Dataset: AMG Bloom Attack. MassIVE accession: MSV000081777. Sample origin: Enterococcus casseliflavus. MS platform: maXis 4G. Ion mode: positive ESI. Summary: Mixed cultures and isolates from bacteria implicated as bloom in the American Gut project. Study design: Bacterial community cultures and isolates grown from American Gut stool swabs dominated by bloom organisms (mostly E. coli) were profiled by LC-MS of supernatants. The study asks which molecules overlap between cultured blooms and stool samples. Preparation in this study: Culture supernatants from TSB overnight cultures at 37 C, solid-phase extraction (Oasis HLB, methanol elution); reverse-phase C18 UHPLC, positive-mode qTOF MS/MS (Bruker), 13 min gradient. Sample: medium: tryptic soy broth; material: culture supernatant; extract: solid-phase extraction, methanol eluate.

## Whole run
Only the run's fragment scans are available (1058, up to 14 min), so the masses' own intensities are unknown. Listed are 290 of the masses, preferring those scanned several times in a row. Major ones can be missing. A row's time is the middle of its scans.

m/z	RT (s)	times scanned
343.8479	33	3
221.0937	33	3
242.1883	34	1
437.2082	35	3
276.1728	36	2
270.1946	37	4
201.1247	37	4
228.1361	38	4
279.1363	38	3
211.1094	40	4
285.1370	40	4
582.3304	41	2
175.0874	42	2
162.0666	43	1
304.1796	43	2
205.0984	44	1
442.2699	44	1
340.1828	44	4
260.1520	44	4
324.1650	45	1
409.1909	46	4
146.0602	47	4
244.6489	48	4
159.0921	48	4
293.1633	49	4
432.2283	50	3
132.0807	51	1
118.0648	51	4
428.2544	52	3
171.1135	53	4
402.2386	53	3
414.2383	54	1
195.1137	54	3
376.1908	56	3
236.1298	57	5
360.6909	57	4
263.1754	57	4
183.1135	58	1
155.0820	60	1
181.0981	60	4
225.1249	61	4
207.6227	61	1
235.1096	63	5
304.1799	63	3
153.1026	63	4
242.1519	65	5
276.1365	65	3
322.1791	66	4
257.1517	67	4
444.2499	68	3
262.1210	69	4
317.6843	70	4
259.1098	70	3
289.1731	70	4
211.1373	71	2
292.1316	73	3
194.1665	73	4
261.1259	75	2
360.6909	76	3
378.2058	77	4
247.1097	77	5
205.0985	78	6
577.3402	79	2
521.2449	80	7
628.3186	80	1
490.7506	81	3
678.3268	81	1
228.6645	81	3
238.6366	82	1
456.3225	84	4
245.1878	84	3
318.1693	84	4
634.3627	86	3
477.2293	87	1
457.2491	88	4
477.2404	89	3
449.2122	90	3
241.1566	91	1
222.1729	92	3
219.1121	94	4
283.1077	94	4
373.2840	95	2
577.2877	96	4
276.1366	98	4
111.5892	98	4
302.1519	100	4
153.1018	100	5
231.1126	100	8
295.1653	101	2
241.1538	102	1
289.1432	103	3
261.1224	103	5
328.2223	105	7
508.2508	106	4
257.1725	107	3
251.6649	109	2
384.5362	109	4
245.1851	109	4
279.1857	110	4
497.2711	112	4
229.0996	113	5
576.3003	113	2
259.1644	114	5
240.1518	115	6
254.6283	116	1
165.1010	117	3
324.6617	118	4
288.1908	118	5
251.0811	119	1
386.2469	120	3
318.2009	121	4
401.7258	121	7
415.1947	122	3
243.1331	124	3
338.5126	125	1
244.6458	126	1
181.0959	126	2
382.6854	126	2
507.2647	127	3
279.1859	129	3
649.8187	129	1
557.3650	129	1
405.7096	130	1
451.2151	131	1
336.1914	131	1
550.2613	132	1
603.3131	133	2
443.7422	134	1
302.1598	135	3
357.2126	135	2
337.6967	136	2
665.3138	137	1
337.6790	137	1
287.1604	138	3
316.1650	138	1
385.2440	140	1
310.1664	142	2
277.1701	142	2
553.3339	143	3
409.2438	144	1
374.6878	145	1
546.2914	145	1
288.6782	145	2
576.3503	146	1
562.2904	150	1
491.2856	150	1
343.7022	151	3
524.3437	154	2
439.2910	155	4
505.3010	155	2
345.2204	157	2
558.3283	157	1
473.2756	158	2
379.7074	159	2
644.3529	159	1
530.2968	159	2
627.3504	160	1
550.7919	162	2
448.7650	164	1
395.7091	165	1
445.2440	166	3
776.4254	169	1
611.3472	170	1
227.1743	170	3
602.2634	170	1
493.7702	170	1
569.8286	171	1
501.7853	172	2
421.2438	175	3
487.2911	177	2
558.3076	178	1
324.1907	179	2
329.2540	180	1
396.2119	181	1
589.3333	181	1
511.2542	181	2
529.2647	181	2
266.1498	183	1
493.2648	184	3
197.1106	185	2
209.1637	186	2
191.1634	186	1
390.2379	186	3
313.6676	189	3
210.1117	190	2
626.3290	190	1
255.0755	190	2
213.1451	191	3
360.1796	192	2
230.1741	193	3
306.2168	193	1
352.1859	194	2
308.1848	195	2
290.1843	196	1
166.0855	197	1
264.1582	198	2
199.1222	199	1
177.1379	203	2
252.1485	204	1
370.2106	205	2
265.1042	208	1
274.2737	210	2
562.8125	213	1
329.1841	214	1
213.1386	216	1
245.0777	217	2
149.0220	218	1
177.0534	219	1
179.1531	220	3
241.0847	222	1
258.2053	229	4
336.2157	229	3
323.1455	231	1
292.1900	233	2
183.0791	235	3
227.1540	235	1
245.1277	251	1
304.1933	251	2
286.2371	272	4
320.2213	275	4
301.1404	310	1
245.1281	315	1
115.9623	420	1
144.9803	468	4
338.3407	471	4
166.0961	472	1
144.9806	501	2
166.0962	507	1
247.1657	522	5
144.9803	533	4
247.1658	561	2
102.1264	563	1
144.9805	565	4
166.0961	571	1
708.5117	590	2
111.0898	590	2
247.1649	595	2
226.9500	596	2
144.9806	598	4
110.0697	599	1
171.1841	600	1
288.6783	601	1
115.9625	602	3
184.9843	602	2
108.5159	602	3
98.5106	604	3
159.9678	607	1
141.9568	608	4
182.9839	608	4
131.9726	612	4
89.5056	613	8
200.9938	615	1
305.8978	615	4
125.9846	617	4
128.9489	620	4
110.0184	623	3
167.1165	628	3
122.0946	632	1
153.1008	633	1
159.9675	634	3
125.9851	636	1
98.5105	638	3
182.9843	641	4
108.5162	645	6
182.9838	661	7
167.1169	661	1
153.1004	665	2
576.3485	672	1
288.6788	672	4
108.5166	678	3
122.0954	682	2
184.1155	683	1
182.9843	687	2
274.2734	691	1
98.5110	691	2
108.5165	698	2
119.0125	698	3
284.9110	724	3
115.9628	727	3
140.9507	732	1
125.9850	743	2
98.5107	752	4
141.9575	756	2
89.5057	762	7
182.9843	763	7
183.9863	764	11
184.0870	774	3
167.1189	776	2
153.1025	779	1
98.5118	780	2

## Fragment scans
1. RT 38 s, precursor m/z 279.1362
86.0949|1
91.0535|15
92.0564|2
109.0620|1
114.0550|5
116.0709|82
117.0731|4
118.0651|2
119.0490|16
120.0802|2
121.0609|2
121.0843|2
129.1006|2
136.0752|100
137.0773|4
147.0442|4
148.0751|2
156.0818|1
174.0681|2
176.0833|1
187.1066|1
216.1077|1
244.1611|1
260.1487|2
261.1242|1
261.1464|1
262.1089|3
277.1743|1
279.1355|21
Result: [M+H]+ of tyrosyl-proline (C14H18N2O4); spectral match. NC(Cc1ccc(O)cc1)C(=O)N1CCCC1C(=O)O. Compound class: Carboxylic acids and derivatives.
Assigned peaks: m/z 86.0949 C5H12N+; m/z 91.0535 C7H7+ benzyl/tropylium; m/z 114.0550 C5H8NO2+; m/z 116.0709 C5H10NO2+; m/z 119.0490 C8H7O+; m/z 120.0802 C8H10N+ phenylalanine immonium; m/z 121.0609 C3H9N2O3+; m/z 136.0752 C8H10NO+ tyrosine immonium; m/z 147.0442 C9H7O2+; m/z 262.1089 C14H16NO4+ loss of NH3; m/z 279.1355 C14H19N2O4+ (precursor)

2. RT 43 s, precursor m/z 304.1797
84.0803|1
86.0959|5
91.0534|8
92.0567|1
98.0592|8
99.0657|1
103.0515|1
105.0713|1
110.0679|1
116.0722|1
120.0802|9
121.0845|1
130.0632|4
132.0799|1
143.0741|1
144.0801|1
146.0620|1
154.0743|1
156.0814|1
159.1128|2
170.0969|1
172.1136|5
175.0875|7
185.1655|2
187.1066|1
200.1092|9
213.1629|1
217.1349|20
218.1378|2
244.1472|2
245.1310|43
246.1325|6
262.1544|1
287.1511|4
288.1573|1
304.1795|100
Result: [M+H]+ of C15H21N5O2; probably N=C(N)NCCCC1NC(=O)C(Cc2ccccc2)NC1=O or a near isomer. (p = 0.74). Class: Carboxylic acids and derivatives.
Assigned peaks: m/z 86.0959 C5H12N+; m/z 91.0534 C7H7+; m/z 98.0592 C5H8NO+; m/z 120.0802 C8H10N+; m/z 172.1136 C12H14N+; m/z 175.0875 C10H11N2O+; m/z 217.1349 C13H17N2O+ loss of C2H5N3O; m/z 245.1310 C14H17N2O2+ loss of CH5N3; m/z 287.1511 C15H19N4O2+ loss of NH3; m/z 304.1795 C15H22N5O2+ (precursor)

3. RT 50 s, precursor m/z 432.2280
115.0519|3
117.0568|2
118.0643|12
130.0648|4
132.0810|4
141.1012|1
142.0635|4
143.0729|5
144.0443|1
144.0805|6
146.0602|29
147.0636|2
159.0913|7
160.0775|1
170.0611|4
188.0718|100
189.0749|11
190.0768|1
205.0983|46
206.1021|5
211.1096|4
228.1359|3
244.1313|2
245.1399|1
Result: Tentatively CC(C)CC(NC(=O)C(N)CC(N)=O)C(=O)NC(Cc1c[nH]c2ccccc12)C(=O)O or a related isomer (C21H29N5O5, [M+H]+). (p = 0.52). Class: Polypeptides.
Candidates for C21H29N5O5 [M+H]+, with the chance of each: CC(C)CC(NC(=O)C(N)CC(N)=O)C(=O)NC(Cc1c[nH]c2ccccc12)C(=O)O (0.23); CCC(C)C(NC(=O)C(N)CC(N)=O)C(=O)NC(Cc1c[nH]c2ccccc12)C(=O)O (0.07); not listed (0.70)
Assigned peaks: m/z 118.0643 C8H8N+; m/z 144.0805 C10H10N+; m/z 146.0602 C9H8NO+; m/z 159.0913 C10H11N2+; m/z 170.0611 C11H8NO+; m/z 188.0718 C11H10NO2+; m/z 205.0983 C11H13N2O2+

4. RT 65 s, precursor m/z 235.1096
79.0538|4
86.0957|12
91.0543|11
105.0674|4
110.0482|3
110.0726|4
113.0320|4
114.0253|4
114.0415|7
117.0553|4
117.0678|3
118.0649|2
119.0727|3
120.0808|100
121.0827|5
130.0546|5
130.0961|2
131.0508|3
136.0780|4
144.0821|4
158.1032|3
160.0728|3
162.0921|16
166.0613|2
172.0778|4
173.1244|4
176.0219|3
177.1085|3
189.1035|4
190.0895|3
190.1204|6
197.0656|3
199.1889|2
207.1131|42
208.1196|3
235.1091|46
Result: [M+H]+ of C12H14N2O3; probably CYCLO(-PHE-SER), O=C1NC(Cc2ccccc2)C(=O)NC1CO or a near isomer. (p = 0.71). Class: Carboxylic acids and derivatives.
Assigned peaks: m/z 91.0543 C7H7+; m/z 105.0674 C3H9N2O2+; m/z 120.0808 C8H10N+; m/z 144.0821 C10H10N+ loss of C2H5NO3; m/z 162.0921 C10H12NO+ loss of C2H3NO2; m/z 189.1035 C11H13N2O+ loss of CH2O2; m/z 207.1131 C11H15N2O2+ loss of CO; m/z 235.1091 C12H15N2O3+ (precursor)

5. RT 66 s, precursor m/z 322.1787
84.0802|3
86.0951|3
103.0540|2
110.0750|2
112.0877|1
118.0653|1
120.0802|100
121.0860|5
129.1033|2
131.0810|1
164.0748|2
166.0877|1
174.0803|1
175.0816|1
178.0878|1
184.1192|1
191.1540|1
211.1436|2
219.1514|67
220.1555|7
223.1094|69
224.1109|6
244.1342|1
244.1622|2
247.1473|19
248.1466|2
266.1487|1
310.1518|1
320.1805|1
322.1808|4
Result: [M+H]+ of C16H23N3O4; probably Val-Phe-Gly, CC(C)C(N)C(=O)NC(Cc1ccccc1)C(=O)NCC(=O)O or a near isomer. (p = 0.79). Class: Polypeptides.
Assigned peaks: m/z 120.0802 C8H10N+; m/z 219.1514 C13H19N2O+; m/z 223.1094 C11H15N2O3+ loss of C5H9NO

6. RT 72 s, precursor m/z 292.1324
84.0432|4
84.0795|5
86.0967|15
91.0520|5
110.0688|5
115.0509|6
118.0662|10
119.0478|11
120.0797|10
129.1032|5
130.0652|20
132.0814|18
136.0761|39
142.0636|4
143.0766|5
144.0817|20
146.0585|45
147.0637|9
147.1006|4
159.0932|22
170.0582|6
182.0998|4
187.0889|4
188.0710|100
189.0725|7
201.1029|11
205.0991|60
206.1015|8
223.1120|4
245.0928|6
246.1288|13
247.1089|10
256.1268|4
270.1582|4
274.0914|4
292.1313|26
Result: [M+H]+ of C14H17N3O4; probably NC(CO)C(=O)NC(Cc1c[nH]c2ccccc12)C(=O)O or a near isomer. (p = 0.73). Class: Carboxylic acids and derivatives.
Assigned peaks: m/z 84.0795 C5H10N+; m/z 86.0967 C5H12N+; m/z 115.0509 C4H7N2O2+; m/z 118.0662 C8H8N+; m/z 120.0797 C8H10N+; m/z 129.1032 C6H13N2O+; m/z 130.0652 C9H8N+; m/z 132.0814 C9H10N+; m/z 136.0761 C8H10NO+; m/z 142.0636 C10H8N+; m/z 144.0817 C10H10N+; m/z 146.0585 C9H8NO+; m/z 159.0932 C10H11N2+; m/z 188.0710 C11H10NO2+; m/z 201.1029 C12H13N2O+ loss of C2H5NO3; m/z 205.0991 C11H13N2O2+ loss of C3H5NO2; m/z 245.0928 C13H13N2O3+ loss of CH5NO; m/z 247.1089 C13H15N2O3+ loss of CH3NO; m/z 292.1313 C14H18N3O4+ (precursor)

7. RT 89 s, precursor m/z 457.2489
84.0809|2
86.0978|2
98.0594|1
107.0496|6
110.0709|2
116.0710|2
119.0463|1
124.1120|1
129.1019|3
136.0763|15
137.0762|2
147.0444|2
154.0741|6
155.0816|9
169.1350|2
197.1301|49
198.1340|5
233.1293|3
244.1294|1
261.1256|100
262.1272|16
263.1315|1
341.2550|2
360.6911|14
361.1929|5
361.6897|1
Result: Tentatively Mabetailiamide, CC(C)C1NC(=O)C2CCCN2C(=O)C(Cc2ccc(O)cc2)NC(=O)C2CCCN2C1=O or a related isomer (C24H32N4O5, [M+H]+). (p = 0.59). Class: Carboxylic acids and derivatives.
Assigned peaks: m/z 107.0496 C7H7O+; m/z 136.0763 C8H10NO+; m/z 155.0816 C7H11N2O2+; m/z 197.1301 C10H17N2O2+; m/z 361.1929 C23H25N2O2+

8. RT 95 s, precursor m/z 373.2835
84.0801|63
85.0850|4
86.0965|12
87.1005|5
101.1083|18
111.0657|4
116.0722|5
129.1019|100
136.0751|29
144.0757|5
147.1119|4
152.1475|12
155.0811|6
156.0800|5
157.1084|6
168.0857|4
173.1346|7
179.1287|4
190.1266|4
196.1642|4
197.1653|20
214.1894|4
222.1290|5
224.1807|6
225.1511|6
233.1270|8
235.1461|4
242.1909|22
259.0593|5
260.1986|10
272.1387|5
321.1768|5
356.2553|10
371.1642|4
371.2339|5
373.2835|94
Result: Tentatively Lys-Ile-Leu, CCC(C)C(NC(=O)C(N)CCCCN)C(=O)NC(CC(C)C)C(=O)O or a related isomer (C18H36N4O4, [M+H]+). (p = 0.51).
Assigned peaks: m/z 84.0801 C5H10N+; m/z 86.0965 C5H12N+; m/z 101.1083 C5H13N2+; m/z 111.0657 C4H7N4+; m/z 116.0722 C5H10NO2+; m/z 129.1019 C6H13N2O+; m/z 136.0751 C8H10NO+; m/z 144.0757 C5H10N3O2+; m/z 147.1119 C6H15N2O2+; m/z 155.0811 C7H11N2O2+; m/z 156.0800 C11H10N+; m/z 157.1084 C6H13N4O+; m/z 197.1653 C11H21N2O+; m/z 214.1894 C11H24N3O+; m/z 242.1909 C17H24N+; m/z 356.2553 C18H34N3O4+ loss of NH3; m/z 373.2835 C18H37N4O4+ (precursor)

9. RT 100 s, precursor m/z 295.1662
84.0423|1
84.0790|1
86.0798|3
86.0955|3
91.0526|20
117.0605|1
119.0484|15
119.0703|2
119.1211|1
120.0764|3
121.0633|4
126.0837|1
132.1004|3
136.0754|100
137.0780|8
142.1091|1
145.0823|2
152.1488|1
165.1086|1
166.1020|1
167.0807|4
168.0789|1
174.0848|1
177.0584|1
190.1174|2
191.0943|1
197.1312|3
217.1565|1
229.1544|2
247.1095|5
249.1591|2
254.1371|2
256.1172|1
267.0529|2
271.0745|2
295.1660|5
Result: H-Tyr-Leu-OH, CC(C)CC(NC(=O)C(N)Cc1ccc(O)cc1)C(=O)O or a close isomer (C15H22N2O4, [M+H]+). (p = 0.92). Class: Carboxylic acids and derivatives.
Candidates for C15H22N2O4 [M+H]+, with the chance of each: H-Tyr-Leu-OH, CC(C)CC(NC(=O)C(N)Cc1ccc(O)cc1)C(=O)O (0.39); H-Tyr-Ile-OH, CCC(C)C(NC(=O)C(N)Cc1ccc(O)cc1)C(=O)O (0.09); not listed (0.52)
Assigned peaks: m/z 91.0526 C7H7+; m/z 119.0484 C8H7O+; m/z 136.0754 C8H10NO+; m/z 247.1095 C13H15N2O3+; m/z 295.1660 C15H23N2O4+ (precursor)

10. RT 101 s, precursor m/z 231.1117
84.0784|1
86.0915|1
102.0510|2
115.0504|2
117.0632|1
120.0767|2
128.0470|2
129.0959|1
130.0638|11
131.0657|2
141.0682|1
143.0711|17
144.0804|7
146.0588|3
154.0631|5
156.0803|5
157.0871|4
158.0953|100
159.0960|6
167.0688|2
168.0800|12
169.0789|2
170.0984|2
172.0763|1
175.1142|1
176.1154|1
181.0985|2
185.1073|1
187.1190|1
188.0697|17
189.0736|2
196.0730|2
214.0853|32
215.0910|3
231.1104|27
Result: Tetrahydroharman-3-carboxylic acid, C13H14N2O2, [M+H]+, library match (level 2). SMILES CC1NC(C(=O)O)Cc2c1[nH]c1ccccc21. Belongs to Alkaloids and derivatives / Harmala alkaloids.
Assigned peaks: m/z 130.0638 C9H8N+ indolylmethyl (quinolinium); m/z 144.0804 C10H10N+ loss of C3H5NO2; m/z 146.0588 C9H8NO+ loss of C4H7NO; m/z 158.0953 C11H12N+ loss of C2H3NO2; m/z 168.0800 C12H10N+ loss of CH5NO2; m/z 188.0697 C11H10NO2+ loss of C2H5N; m/z 214.0853 C13H12NO2+ loss of NH3; m/z 231.1104 C13H15N2O2+ (precursor)

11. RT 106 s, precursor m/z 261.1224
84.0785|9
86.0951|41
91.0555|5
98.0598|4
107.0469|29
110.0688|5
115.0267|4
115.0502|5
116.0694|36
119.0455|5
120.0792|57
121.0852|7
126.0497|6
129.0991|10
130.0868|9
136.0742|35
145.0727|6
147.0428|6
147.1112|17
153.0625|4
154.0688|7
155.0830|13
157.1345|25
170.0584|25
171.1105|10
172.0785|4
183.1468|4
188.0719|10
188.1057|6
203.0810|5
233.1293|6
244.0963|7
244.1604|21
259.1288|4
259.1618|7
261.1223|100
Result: [M+H]+ of C14H16N2O3; probably cyclo(tyrosyl-prolyl), O=C1NC(Cc2ccc(O)cc2)C(=O)N2CCCC12 or a near isomer. (p = 0.90).
Candidates for C14H16N2O3 [M+H]+, with the chance of each: cyclo(tyrosyl-prolyl), O=C1NC(Cc2ccc(O)cc2)C(=O)N2CCCC12 (0.48); O=C1NC2CCCN(C2=O)C1Cc1ccc(O)cc1 (0.04); not listed (0.48)
Assigned peaks: m/z 86.0951 C5H12N+; m/z 91.0555 C7H7+; m/z 98.0598 C5H8NO+; m/z 115.0502 C4H7N2O2+; m/z 116.0694 C5H10NO2+; m/z 119.0455 C3H7N2O3+; m/z 120.0792 C8H10N+; m/z 130.0868 C6H12NO2+; m/z 136.0742 C8H10NO+; m/z 147.0428 C9H7O2+; m/z 155.0830 C7H11N2O2+; m/z 170.0584 C11H8NO+ loss of C3H9NO2; m/z 188.0719 C11H10NO2+ loss of C3H7NO; m/z 188.1057 C12H14NO+ loss of C2H3NO2; m/z 203.0810 C11H11N2O2+ loss of C3H6O; m/z 233.1293 C13H17N2O2+ loss of CO; m/z 244.0963 C14H14NO3+ loss of NH3; m/z 261.1223 C14H17N2O3+ (precursor)

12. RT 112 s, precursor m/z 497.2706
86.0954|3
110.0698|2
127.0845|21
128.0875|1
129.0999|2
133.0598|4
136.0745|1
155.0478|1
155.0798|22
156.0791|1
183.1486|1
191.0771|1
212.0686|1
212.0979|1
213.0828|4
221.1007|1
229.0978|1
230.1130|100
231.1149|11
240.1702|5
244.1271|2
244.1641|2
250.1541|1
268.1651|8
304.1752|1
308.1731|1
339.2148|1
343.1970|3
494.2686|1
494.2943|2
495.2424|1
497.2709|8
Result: Tentatively CCC(C)C(NC(=O)C1CCCN1C(=O)CN)C(=O)N1CCCC1C(=O)NC(CC(N)=O)C(=O)O or a related isomer (C22H36N6O7, [M+H]+). (p = 0.52). Class: Polypeptides.
Assigned peaks: m/z 133.0598 C4H9N2O3+; m/z 230.1130 C9H16N3O4+; m/z 240.1702 C12H22N3O2+; m/z 268.1651 C13H22N3O3+; m/z 497.2709 C22H37N6O7+ (precursor)

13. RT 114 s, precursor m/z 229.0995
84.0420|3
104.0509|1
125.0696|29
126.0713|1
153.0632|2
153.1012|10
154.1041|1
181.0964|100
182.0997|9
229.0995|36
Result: Tentatively cyclo(methionylpropyl), CSCCC1NC(=O)C2CCCN2C1=O or a related isomer (C10H16N2O2S, [M+H]+). (p = 0.60).
Assigned peaks: m/z 125.0696 C6H9N2O+; m/z 153.1012 C8H13N2O+ loss of C2H4OS; m/z 181.0964 C9H13N2O2+ loss of CH4S; m/z 229.0995 C10H17N2O2S+ (precursor)

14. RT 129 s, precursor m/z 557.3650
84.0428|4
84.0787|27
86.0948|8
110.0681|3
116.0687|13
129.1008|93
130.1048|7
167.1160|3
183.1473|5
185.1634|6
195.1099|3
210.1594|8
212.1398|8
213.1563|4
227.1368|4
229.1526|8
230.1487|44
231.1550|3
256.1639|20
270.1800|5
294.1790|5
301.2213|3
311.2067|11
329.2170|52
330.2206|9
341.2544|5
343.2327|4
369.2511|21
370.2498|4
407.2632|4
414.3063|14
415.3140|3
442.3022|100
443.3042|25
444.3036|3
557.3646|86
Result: Tentatively CCC(C)C(NC(=O)C(NC(=O)C(CCCCN)NC(=O)C(N)C(C)O)C(C)C)C(=O)N1CCCC1C(=O)O or a related isomer (C26H48N6O7, [M+H]+). (p = 0.52).
Candidates for C26H48N6O7 [M+H]+, with the chance of each: CCC(C)C(NC(=O)C(NC(=O)C(CCCCN)NC(=O)C(N)C(C)O)C(C)C)C(=O)N1CCCC1C(=O)O (0.16); not listed (0.84)
Assigned peaks: m/z 86.0948 C5H12N+; m/z 210.1594 C11H20N3O+; m/z 212.1398 C10H18N3O2+; m/z 230.1487 C10H20N3O3+; m/z 341.2544 C17H33N4O3+; m/z 414.3063 C20H40N5O4+; m/z 442.3022 C21H40N5O5+; m/z 557.3646 C26H49N6O7+ (precursor)

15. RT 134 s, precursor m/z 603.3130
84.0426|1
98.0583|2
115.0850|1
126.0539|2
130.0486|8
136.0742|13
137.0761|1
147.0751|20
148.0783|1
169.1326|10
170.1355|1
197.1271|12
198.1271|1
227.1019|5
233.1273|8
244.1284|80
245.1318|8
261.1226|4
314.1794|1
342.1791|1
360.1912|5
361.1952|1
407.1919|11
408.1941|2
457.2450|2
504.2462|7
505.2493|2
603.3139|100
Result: [M+H]+ of C29H42N6O8; probably CC(C)C(N)C(=O)N1CCCC1C(=O)NC(Cc1ccc(O)cc1)C(=O)N1CCCC1C(=O)NC(CCC(N)=O)C(=O)O or a near isomer. (p = 0.78). Class: Polypeptides.
Assigned peaks: m/z 169.1326 C9H17N2O+; m/z 233.1273 C13H17N2O2+; m/z 244.1284 C10H18N3O4+; m/z 261.1226 C14H17N2O3+; m/z 504.2462 C24H34N5O7+ loss of C5H9NO; m/z 603.3139 C29H43N6O8+ (precursor)

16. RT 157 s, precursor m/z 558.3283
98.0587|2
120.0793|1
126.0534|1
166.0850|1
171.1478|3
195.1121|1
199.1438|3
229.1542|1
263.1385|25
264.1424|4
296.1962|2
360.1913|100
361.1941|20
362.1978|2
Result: [M+H]+ of C29H43N5O6; probably CC(C)C(N)C(=O)NC(C(=O)N1CCCC1C(=O)N1CCCC1C(=O)NC(Cc1ccccc1)C(=O)O)C(C)C or a near isomer. (p = 0.78). Class: Polypeptides.
Assigned peaks: m/z 263.1385 C14H19N2O3+

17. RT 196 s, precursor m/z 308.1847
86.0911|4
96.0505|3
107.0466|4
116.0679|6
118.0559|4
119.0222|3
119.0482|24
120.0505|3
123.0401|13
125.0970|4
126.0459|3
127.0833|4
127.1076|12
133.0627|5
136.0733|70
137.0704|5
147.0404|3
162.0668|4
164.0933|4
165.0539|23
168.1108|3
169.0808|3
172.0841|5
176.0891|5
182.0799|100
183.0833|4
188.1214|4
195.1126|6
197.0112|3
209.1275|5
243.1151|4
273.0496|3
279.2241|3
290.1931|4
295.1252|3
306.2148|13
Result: [M+H]+ of C17H25NO4; probably Tyr-C8:0, CCCCCCCC(=O)NC(Cc1ccc(O)cc1)C(=O)O or a near isomer. This scan alone may not settle the call. (p = 0.70).
Candidates for C17H25NO4 [M+H]+, with the chance of each: Tyr-C8:0, CCCCCCCC(=O)NC(Cc1ccc(O)cc1)C(=O)O (0.25); CCC(C)CCCC(=O)NC(Cc1ccc(O)cc1)C(=O)O (in silico) (0.03); CCC(CC)CCC(=O)NC(Cc1ccc(O)cc1)C(=O)O (in silico) (0.03); not listed (0.69)
Assigned peaks: m/z 119.0482 C8H7O+; m/z 125.0970 C8H13O+; m/z 165.0539 C9H9O3+; m/z 182.0799 C9H12NO3+

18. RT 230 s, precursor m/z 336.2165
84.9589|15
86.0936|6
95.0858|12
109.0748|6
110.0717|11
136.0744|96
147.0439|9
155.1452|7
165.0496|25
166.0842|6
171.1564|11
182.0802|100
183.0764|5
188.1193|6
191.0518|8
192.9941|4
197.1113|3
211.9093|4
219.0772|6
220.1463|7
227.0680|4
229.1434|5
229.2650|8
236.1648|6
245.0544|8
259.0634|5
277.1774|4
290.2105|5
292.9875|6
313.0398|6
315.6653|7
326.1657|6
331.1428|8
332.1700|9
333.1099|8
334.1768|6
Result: [M+H]+ of C19H29NO4; probably C10:0 N-Acyl Tyrosine, CCCCCCCCCC(=O)NC(Cc1ccc(O)cc1)C(=O)O or a near isomer. (p = 0.75). Class: Carboxylic acids and derivatives.
Candidates for C19H29NO4 [M+H]+, with the chance of each: C10:0 N-Acyl Tyrosine, CCCCCCCCCC(=O)NC(Cc1ccc(O)cc1)C(=O)O (0.43); not listed (0.57)
Assigned peaks: m/z 95.0858 C7H11+; m/z 136.0744 C8H10NO+; m/z 147.0439 C9H7O2+; m/z 182.0802 C9H12NO3+; m/z 229.1434 C12H21O4+; m/z 236.1648 C14H22NO2+; m/z 277.1774 C17H25O3+ loss of C2H5NO; m/z 290.2105 C18H28NO2+ loss of CH2O2

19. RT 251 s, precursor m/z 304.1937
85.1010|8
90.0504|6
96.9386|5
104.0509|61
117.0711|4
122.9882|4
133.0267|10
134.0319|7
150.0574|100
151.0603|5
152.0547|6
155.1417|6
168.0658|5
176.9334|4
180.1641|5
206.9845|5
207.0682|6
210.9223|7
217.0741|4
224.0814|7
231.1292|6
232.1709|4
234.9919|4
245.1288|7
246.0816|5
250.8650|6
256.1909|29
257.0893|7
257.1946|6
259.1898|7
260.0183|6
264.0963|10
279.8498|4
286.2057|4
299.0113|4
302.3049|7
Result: Likely 2-(decanoylamino)-4-methylsulfanylbutanoic acid, CCCCCCCCCC(=O)NC(CCSC)C(=O)O (C15H29NO3S, [M+H]+). (p = 0.82). Class: Carboxylic acids and derivatives.
Candidates for C15H29NO3S [M+H]+, with the chance of each: 2-(decanoylamino)-4-methylsulfanylbutanoic acid, CCCCCCCCCC(=O)NC(CCSC)C(=O)O (0.82); not listed (0.18)
Assigned peaks: m/z 85.1010 C6H13+; m/z 104.0509 C7H6N+; m/z 117.0711 C9H9+; m/z 150.0574 C5H12NO2S+; m/z 155.1417 C10H19O+; m/z 256.1909 C14H26NO3+ loss of CH4S

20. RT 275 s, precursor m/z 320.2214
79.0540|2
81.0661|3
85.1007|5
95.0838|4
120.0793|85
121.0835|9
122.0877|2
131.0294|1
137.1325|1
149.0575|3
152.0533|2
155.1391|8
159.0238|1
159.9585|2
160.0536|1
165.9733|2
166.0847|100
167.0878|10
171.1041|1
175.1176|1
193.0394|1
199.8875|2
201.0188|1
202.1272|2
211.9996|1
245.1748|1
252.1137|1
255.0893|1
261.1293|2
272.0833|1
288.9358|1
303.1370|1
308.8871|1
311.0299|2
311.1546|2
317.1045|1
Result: Putatively Phe-C10:0 (C19H29NO3, [M+H]+): CCCCCCCCCC(=O)NC(Cc1ccccc1)C(=O)O.
Assigned peaks: m/z 85.1007 C6H13+; m/z 120.0793 C8H10N+ phenylalanine immonium; m/z 137.1325 C10H17+; m/z 166.0847 C9H12NO2+

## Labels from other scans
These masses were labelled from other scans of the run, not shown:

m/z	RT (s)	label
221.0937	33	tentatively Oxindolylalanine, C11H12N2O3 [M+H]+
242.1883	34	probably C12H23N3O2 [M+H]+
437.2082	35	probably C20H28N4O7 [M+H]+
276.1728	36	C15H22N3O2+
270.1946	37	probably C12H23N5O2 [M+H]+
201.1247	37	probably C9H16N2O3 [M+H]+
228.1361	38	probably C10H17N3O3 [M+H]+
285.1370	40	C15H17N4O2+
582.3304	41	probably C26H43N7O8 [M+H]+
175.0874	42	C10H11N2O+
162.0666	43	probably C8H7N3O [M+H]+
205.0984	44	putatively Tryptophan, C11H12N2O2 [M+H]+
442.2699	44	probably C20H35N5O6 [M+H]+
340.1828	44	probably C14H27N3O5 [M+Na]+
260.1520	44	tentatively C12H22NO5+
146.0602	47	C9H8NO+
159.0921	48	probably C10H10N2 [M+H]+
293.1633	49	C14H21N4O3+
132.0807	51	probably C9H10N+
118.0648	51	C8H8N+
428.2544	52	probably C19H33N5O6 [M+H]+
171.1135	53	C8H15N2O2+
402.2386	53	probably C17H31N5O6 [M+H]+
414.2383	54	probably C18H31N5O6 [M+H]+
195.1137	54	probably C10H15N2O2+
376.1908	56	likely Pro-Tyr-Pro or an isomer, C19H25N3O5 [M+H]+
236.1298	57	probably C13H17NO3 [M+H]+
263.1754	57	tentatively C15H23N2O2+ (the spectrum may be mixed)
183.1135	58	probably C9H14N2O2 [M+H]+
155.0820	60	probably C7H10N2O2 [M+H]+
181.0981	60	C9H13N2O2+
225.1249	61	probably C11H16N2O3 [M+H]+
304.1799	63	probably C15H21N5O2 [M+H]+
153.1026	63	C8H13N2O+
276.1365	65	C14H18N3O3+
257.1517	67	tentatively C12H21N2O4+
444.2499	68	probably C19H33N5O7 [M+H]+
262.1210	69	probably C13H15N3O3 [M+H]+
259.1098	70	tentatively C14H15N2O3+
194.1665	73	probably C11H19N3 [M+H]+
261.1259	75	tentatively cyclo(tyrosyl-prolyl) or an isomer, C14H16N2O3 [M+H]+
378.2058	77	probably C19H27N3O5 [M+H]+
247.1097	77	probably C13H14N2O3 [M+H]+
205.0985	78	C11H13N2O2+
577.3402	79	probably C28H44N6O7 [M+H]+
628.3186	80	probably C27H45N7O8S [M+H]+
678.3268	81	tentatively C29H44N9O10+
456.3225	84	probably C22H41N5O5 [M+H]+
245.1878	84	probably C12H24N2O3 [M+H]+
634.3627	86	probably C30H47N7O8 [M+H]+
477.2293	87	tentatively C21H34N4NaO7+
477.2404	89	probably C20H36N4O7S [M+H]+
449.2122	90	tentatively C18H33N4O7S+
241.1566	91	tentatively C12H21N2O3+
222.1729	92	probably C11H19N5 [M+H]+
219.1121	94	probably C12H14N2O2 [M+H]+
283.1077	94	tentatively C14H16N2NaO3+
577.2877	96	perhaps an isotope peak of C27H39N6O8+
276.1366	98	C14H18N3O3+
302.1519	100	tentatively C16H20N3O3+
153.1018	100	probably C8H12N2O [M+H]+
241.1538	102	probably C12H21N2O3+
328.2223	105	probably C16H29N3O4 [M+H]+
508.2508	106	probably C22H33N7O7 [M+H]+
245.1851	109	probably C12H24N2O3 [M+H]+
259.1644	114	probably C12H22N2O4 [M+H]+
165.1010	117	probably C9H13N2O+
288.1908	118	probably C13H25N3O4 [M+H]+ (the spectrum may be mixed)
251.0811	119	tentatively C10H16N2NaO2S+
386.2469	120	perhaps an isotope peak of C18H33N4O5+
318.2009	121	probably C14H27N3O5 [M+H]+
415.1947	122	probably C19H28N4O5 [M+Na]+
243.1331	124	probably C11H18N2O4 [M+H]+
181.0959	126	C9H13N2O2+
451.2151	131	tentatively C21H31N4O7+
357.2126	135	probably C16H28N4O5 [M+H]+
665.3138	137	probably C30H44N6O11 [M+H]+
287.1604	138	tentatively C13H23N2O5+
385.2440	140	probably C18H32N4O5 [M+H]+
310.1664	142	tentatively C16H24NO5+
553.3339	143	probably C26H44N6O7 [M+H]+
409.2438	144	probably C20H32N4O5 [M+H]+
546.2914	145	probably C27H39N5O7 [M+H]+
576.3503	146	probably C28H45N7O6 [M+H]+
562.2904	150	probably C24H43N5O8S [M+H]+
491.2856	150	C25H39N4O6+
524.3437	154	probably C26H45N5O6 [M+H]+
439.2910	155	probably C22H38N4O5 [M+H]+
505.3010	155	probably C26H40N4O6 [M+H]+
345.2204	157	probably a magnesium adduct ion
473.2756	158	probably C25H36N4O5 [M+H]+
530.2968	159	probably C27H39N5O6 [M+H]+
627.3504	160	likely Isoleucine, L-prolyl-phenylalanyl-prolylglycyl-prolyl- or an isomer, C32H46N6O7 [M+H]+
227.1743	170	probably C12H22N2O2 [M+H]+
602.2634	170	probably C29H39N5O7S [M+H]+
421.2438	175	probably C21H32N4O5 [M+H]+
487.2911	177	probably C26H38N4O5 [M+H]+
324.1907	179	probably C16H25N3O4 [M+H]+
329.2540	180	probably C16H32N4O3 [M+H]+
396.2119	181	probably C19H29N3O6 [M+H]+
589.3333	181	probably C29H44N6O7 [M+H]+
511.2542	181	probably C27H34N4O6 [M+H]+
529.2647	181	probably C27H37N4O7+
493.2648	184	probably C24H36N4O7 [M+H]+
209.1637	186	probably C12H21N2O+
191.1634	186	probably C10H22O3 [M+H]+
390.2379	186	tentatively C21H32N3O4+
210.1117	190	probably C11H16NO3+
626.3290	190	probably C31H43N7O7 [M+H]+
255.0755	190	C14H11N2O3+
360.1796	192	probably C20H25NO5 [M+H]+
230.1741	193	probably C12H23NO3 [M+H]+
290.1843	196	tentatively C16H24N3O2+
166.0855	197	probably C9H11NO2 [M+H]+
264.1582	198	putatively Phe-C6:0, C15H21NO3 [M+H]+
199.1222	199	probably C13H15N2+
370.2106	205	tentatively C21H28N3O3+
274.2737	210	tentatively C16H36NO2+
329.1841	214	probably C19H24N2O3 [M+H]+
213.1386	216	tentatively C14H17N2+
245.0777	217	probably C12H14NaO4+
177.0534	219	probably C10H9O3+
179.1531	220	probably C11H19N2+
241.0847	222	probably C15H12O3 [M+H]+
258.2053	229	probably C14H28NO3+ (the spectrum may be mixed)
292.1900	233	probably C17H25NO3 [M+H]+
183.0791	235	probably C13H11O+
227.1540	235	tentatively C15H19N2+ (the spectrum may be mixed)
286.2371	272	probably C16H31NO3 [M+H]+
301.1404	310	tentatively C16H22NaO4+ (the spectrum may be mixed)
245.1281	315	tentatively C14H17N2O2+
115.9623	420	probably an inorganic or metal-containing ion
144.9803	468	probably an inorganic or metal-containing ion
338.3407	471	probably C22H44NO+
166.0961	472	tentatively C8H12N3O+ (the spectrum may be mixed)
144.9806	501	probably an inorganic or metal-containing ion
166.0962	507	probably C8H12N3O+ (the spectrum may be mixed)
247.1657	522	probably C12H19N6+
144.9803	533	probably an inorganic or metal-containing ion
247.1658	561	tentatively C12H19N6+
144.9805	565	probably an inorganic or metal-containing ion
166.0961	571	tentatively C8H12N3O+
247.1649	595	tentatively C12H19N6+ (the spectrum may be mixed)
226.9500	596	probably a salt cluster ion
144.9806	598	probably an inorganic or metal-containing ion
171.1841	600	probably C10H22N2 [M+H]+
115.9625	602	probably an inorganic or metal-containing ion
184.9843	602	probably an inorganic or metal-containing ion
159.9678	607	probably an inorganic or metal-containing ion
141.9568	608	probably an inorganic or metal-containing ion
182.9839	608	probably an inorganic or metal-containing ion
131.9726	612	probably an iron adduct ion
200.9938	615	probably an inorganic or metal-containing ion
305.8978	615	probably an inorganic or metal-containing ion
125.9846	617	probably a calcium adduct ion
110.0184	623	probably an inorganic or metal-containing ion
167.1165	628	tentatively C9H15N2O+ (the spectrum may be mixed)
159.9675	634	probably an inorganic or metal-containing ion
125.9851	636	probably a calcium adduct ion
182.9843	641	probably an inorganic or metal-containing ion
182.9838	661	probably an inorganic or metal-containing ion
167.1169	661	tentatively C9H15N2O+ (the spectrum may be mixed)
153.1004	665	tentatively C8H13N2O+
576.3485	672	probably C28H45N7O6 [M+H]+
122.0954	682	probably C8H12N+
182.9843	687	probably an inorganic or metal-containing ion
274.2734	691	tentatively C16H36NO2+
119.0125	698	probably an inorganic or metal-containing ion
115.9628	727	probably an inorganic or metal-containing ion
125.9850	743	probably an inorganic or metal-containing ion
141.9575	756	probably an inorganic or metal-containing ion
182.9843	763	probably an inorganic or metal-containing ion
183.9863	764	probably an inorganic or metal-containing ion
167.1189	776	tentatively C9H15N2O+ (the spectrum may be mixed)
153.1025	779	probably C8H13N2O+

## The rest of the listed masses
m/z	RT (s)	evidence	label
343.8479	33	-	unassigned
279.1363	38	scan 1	putatively tyrosyl-proline, C14H18N2O4 [M+H]+
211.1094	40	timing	probably [M+H-NH3]+ of the molecule that gives 228.1361 (C10H17N3O3)
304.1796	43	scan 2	likely N=C(N)NCCCC1NC(=O)C(Cc2ccccc2)NC1=O or an isomer, C15H21N5O2 [M+H]+
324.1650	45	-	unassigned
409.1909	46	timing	probably [2M+H]+ of the molecule that gives 205.0984 (putatively Tryptophan)
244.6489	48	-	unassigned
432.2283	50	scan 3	tentatively CC(C)CC(NC(=O)C(N)CC(N)=O)C(=O)NC(Cc1c[nH]c2ccccc12)C(=O)O or an isomer, C21H29N5O5 [M+H]+
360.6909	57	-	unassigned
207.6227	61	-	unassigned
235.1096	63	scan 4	likely CYCLO(-PHE-SER) or an isomer, C12H14N2O3 [M+H]+
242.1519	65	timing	probably [M+NH4]+ of the molecule that gives 225.1249 (C11H16N2O3)
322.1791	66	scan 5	likely Val-Phe-Gly or an isomer, C16H23N3O4 [M+H]+
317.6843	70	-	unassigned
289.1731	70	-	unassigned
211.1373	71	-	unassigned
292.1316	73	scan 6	likely NC(CO)C(=O)NC(Cc1c[nH]c2ccccc12)C(=O)O or an isomer, C14H17N3O4 [M+H]+
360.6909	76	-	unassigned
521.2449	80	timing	probably [2M+H]+ of the molecule that gives 261.1259 (tentatively cyclo(tyrosyl-prolyl) or an isomer)
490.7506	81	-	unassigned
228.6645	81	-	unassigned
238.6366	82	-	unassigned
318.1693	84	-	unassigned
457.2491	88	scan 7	tentatively Mabetailiamide or an isomer, C24H32N4O5 [M+H]+
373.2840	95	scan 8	tentatively Lys-Ile-Leu or an isomer, C18H36N4O4 [M+H]+
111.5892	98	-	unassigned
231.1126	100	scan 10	putatively Tetrahydroharman-3-carboxylic acid, C13H14N2O2 [M+H]+
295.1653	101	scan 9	H-Tyr-Leu-OH or an isomer, C15H22N2O4 [M+H]+
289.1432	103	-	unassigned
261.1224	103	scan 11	likely cyclo(tyrosyl-prolyl) or an isomer, C14H16N2O3 [M+H]+
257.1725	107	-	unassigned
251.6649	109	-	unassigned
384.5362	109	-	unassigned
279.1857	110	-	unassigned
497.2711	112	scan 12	tentatively CCC(C)C(NC(=O)C1CCCN1C(=O)CN)C(=O)N1CCCC1C(=O)NC(CC(N)=O)C(=O)O or an isomer, C22H36N6O7 [M+H]+
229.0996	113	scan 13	tentatively cyclo(methionylpropyl) or an isomer, C10H16N2O2S [M+H]+
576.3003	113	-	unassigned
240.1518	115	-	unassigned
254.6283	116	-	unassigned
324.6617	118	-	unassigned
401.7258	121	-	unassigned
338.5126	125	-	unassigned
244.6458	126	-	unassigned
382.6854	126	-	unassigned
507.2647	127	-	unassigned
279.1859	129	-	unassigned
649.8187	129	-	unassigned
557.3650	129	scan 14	tentatively CCC(C)C(NC(=O)C(NC(=O)C(CCCCN)NC(=O)C(N)C(C)O)C(C)C)C(=O)N1CCCC1C(=O)O or an isomer, C26H48N6O7 [M+H]+
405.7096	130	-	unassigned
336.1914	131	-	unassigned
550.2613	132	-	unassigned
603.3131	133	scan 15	likely CC(C)C(N)C(=O)N1CCCC1C(=O)NC(Cc1ccc(O)cc1)C(=O)N1CCCC1C(=O)NC(CCC(N)=O)C(=O)O or an isomer, C29H42N6O8 [M+H]+
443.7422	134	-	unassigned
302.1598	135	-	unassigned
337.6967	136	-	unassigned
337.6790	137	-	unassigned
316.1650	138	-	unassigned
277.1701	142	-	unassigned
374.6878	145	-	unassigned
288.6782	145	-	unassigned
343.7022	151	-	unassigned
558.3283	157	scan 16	likely CC(C)C(N)C(=O)NC(C(=O)N1CCCC1C(=O)N1CCCC1C(=O)NC(Cc1ccccc1)C(=O)O)C(C)C or an isomer, C29H43N5O6 [M+H]+
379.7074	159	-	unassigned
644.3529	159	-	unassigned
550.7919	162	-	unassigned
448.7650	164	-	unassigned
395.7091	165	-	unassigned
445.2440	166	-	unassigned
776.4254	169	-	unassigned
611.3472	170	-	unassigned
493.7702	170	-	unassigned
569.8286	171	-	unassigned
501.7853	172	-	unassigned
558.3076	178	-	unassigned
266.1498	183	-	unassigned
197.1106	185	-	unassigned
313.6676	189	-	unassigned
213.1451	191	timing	probably [M+Na]+ of the molecule that gives 191.1634 (C10H22O3)
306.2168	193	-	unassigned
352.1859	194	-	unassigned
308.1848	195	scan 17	likely Tyr-C8:0 or an isomer, C17H25NO4 [M+H]+
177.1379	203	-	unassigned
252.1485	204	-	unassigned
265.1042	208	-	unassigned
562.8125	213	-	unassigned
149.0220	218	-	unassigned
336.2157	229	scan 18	likely C10:0 N-Acyl Tyrosine or an isomer, C19H29NO4 [M+H]+
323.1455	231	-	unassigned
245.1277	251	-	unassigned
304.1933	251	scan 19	likely 2-(decanoylamino)-4-methylsulfanylbutanoic acid, C15H29NO3S [M+H]+
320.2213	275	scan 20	putatively Phe-C10:0, C19H29NO3 [M+H]+
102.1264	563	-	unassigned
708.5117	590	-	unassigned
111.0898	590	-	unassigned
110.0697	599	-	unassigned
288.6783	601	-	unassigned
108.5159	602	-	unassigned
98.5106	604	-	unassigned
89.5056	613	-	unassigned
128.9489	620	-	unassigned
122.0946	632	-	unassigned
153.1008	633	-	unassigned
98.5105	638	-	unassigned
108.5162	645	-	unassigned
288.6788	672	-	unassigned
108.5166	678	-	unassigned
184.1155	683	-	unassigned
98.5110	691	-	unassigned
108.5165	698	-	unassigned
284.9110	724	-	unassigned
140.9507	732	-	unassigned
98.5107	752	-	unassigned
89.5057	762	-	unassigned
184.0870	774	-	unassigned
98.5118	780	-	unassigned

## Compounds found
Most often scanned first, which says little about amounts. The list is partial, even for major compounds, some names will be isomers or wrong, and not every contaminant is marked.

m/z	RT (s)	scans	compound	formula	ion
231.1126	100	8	putatively Tetrahydroharman-3-carboxylic acid	C13H14N2O2	[M+H]+
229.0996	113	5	tentatively cyclo(methionylpropyl) or an isomer	C10H16N2O2S	[M+H]+
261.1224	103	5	likely cyclo(tyrosyl-prolyl) or an isomer	C14H16N2O3	[M+H]+
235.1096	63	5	likely CYCLO(-PHE-SER) or an isomer	C12H14N2O3	[M+H]+
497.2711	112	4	tentatively CCC(C)C(NC(=O)C1CCCN1C(=O)CN)C(=O)N1CCCC1C(=O)NC(CC(N)=O)C(=O)O or an isomer	C22H36N6O7	[M+H]+
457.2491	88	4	tentatively Mabetailiamide or an isomer	C24H32N4O5	[M+H]+
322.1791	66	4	likely Val-Phe-Gly or an isomer	C16H23N3O4	[M+H]+
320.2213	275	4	putatively Phe-C10:0	C19H29NO3	[M+H]+
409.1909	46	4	putatively Tryptophan	C11H12N2O2	probably [2M+H]+
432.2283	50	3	tentatively CC(C)CC(NC(=O)C(N)CC(N)=O)C(=O)NC(Cc1c[nH]c2ccccc12)C(=O)O or an isomer	C21H29N5O5	[M+H]+
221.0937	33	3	tentatively Oxindolylalanine	C11H12N2O3	[M+H]+
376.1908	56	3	likely Pro-Tyr-Pro or an isomer	C19H25N3O5	[M+H]+
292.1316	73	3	likely NC(CO)C(=O)NC(Cc1c[nH]c2ccccc12)C(=O)O or an isomer	C14H17N3O4	[M+H]+
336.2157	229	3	likely C10:0 N-Acyl Tyrosine or an isomer	C19H29NO4	[M+H]+
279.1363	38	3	putatively tyrosyl-proline	C14H18N2O4	[M+H]+
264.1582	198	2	putatively Phe-C6:0	C15H21NO3	[M+H]+
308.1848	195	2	likely Tyr-C8:0 or an isomer	C17H25NO4	[M+H]+
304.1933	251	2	likely 2-(decanoylamino)-4-methylsulfanylbutanoic acid	C15H29NO3S	[M+H]+
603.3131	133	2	likely CC(C)C(N)C(=O)N1CCCC1C(=O)NC(Cc1ccc(O)cc1)C(=O)N1CCCC1C(=O)NC(CCC(N)=O)C(=O)O or an isomer	C29H42N6O8	[M+H]+
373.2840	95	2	tentatively Lys-Ile-Leu or an isomer	C18H36N4O4	[M+H]+
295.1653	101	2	H-Tyr-Leu-OH or an isomer	C15H22N2O4	[M+H]+
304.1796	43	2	likely N=C(N)NCCCC1NC(=O)C(Cc2ccccc2)NC1=O or an isomer	C15H21N5O2	[M+H]+
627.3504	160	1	likely Isoleucine, L-prolyl-phenylalanyl-prolylglycyl-prolyl- or an isomer	C32H46N6O7	[M+H]+
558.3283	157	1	likely CC(C)C(N)C(=O)NC(C(=O)N1CCCC1C(=O)N1CCCC1C(=O)NC(Cc1ccccc1)C(=O)O)C(C)C or an isomer	C29H43N5O6	[M+H]+
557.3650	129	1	tentatively CCC(C)C(NC(=O)C(NC(=O)C(CCCCN)NC(=O)C(N)C(C)O)C(C)C)C(=O)N1CCCC1C(=O)O or an isomer	C26H48N6O7	[M+H]+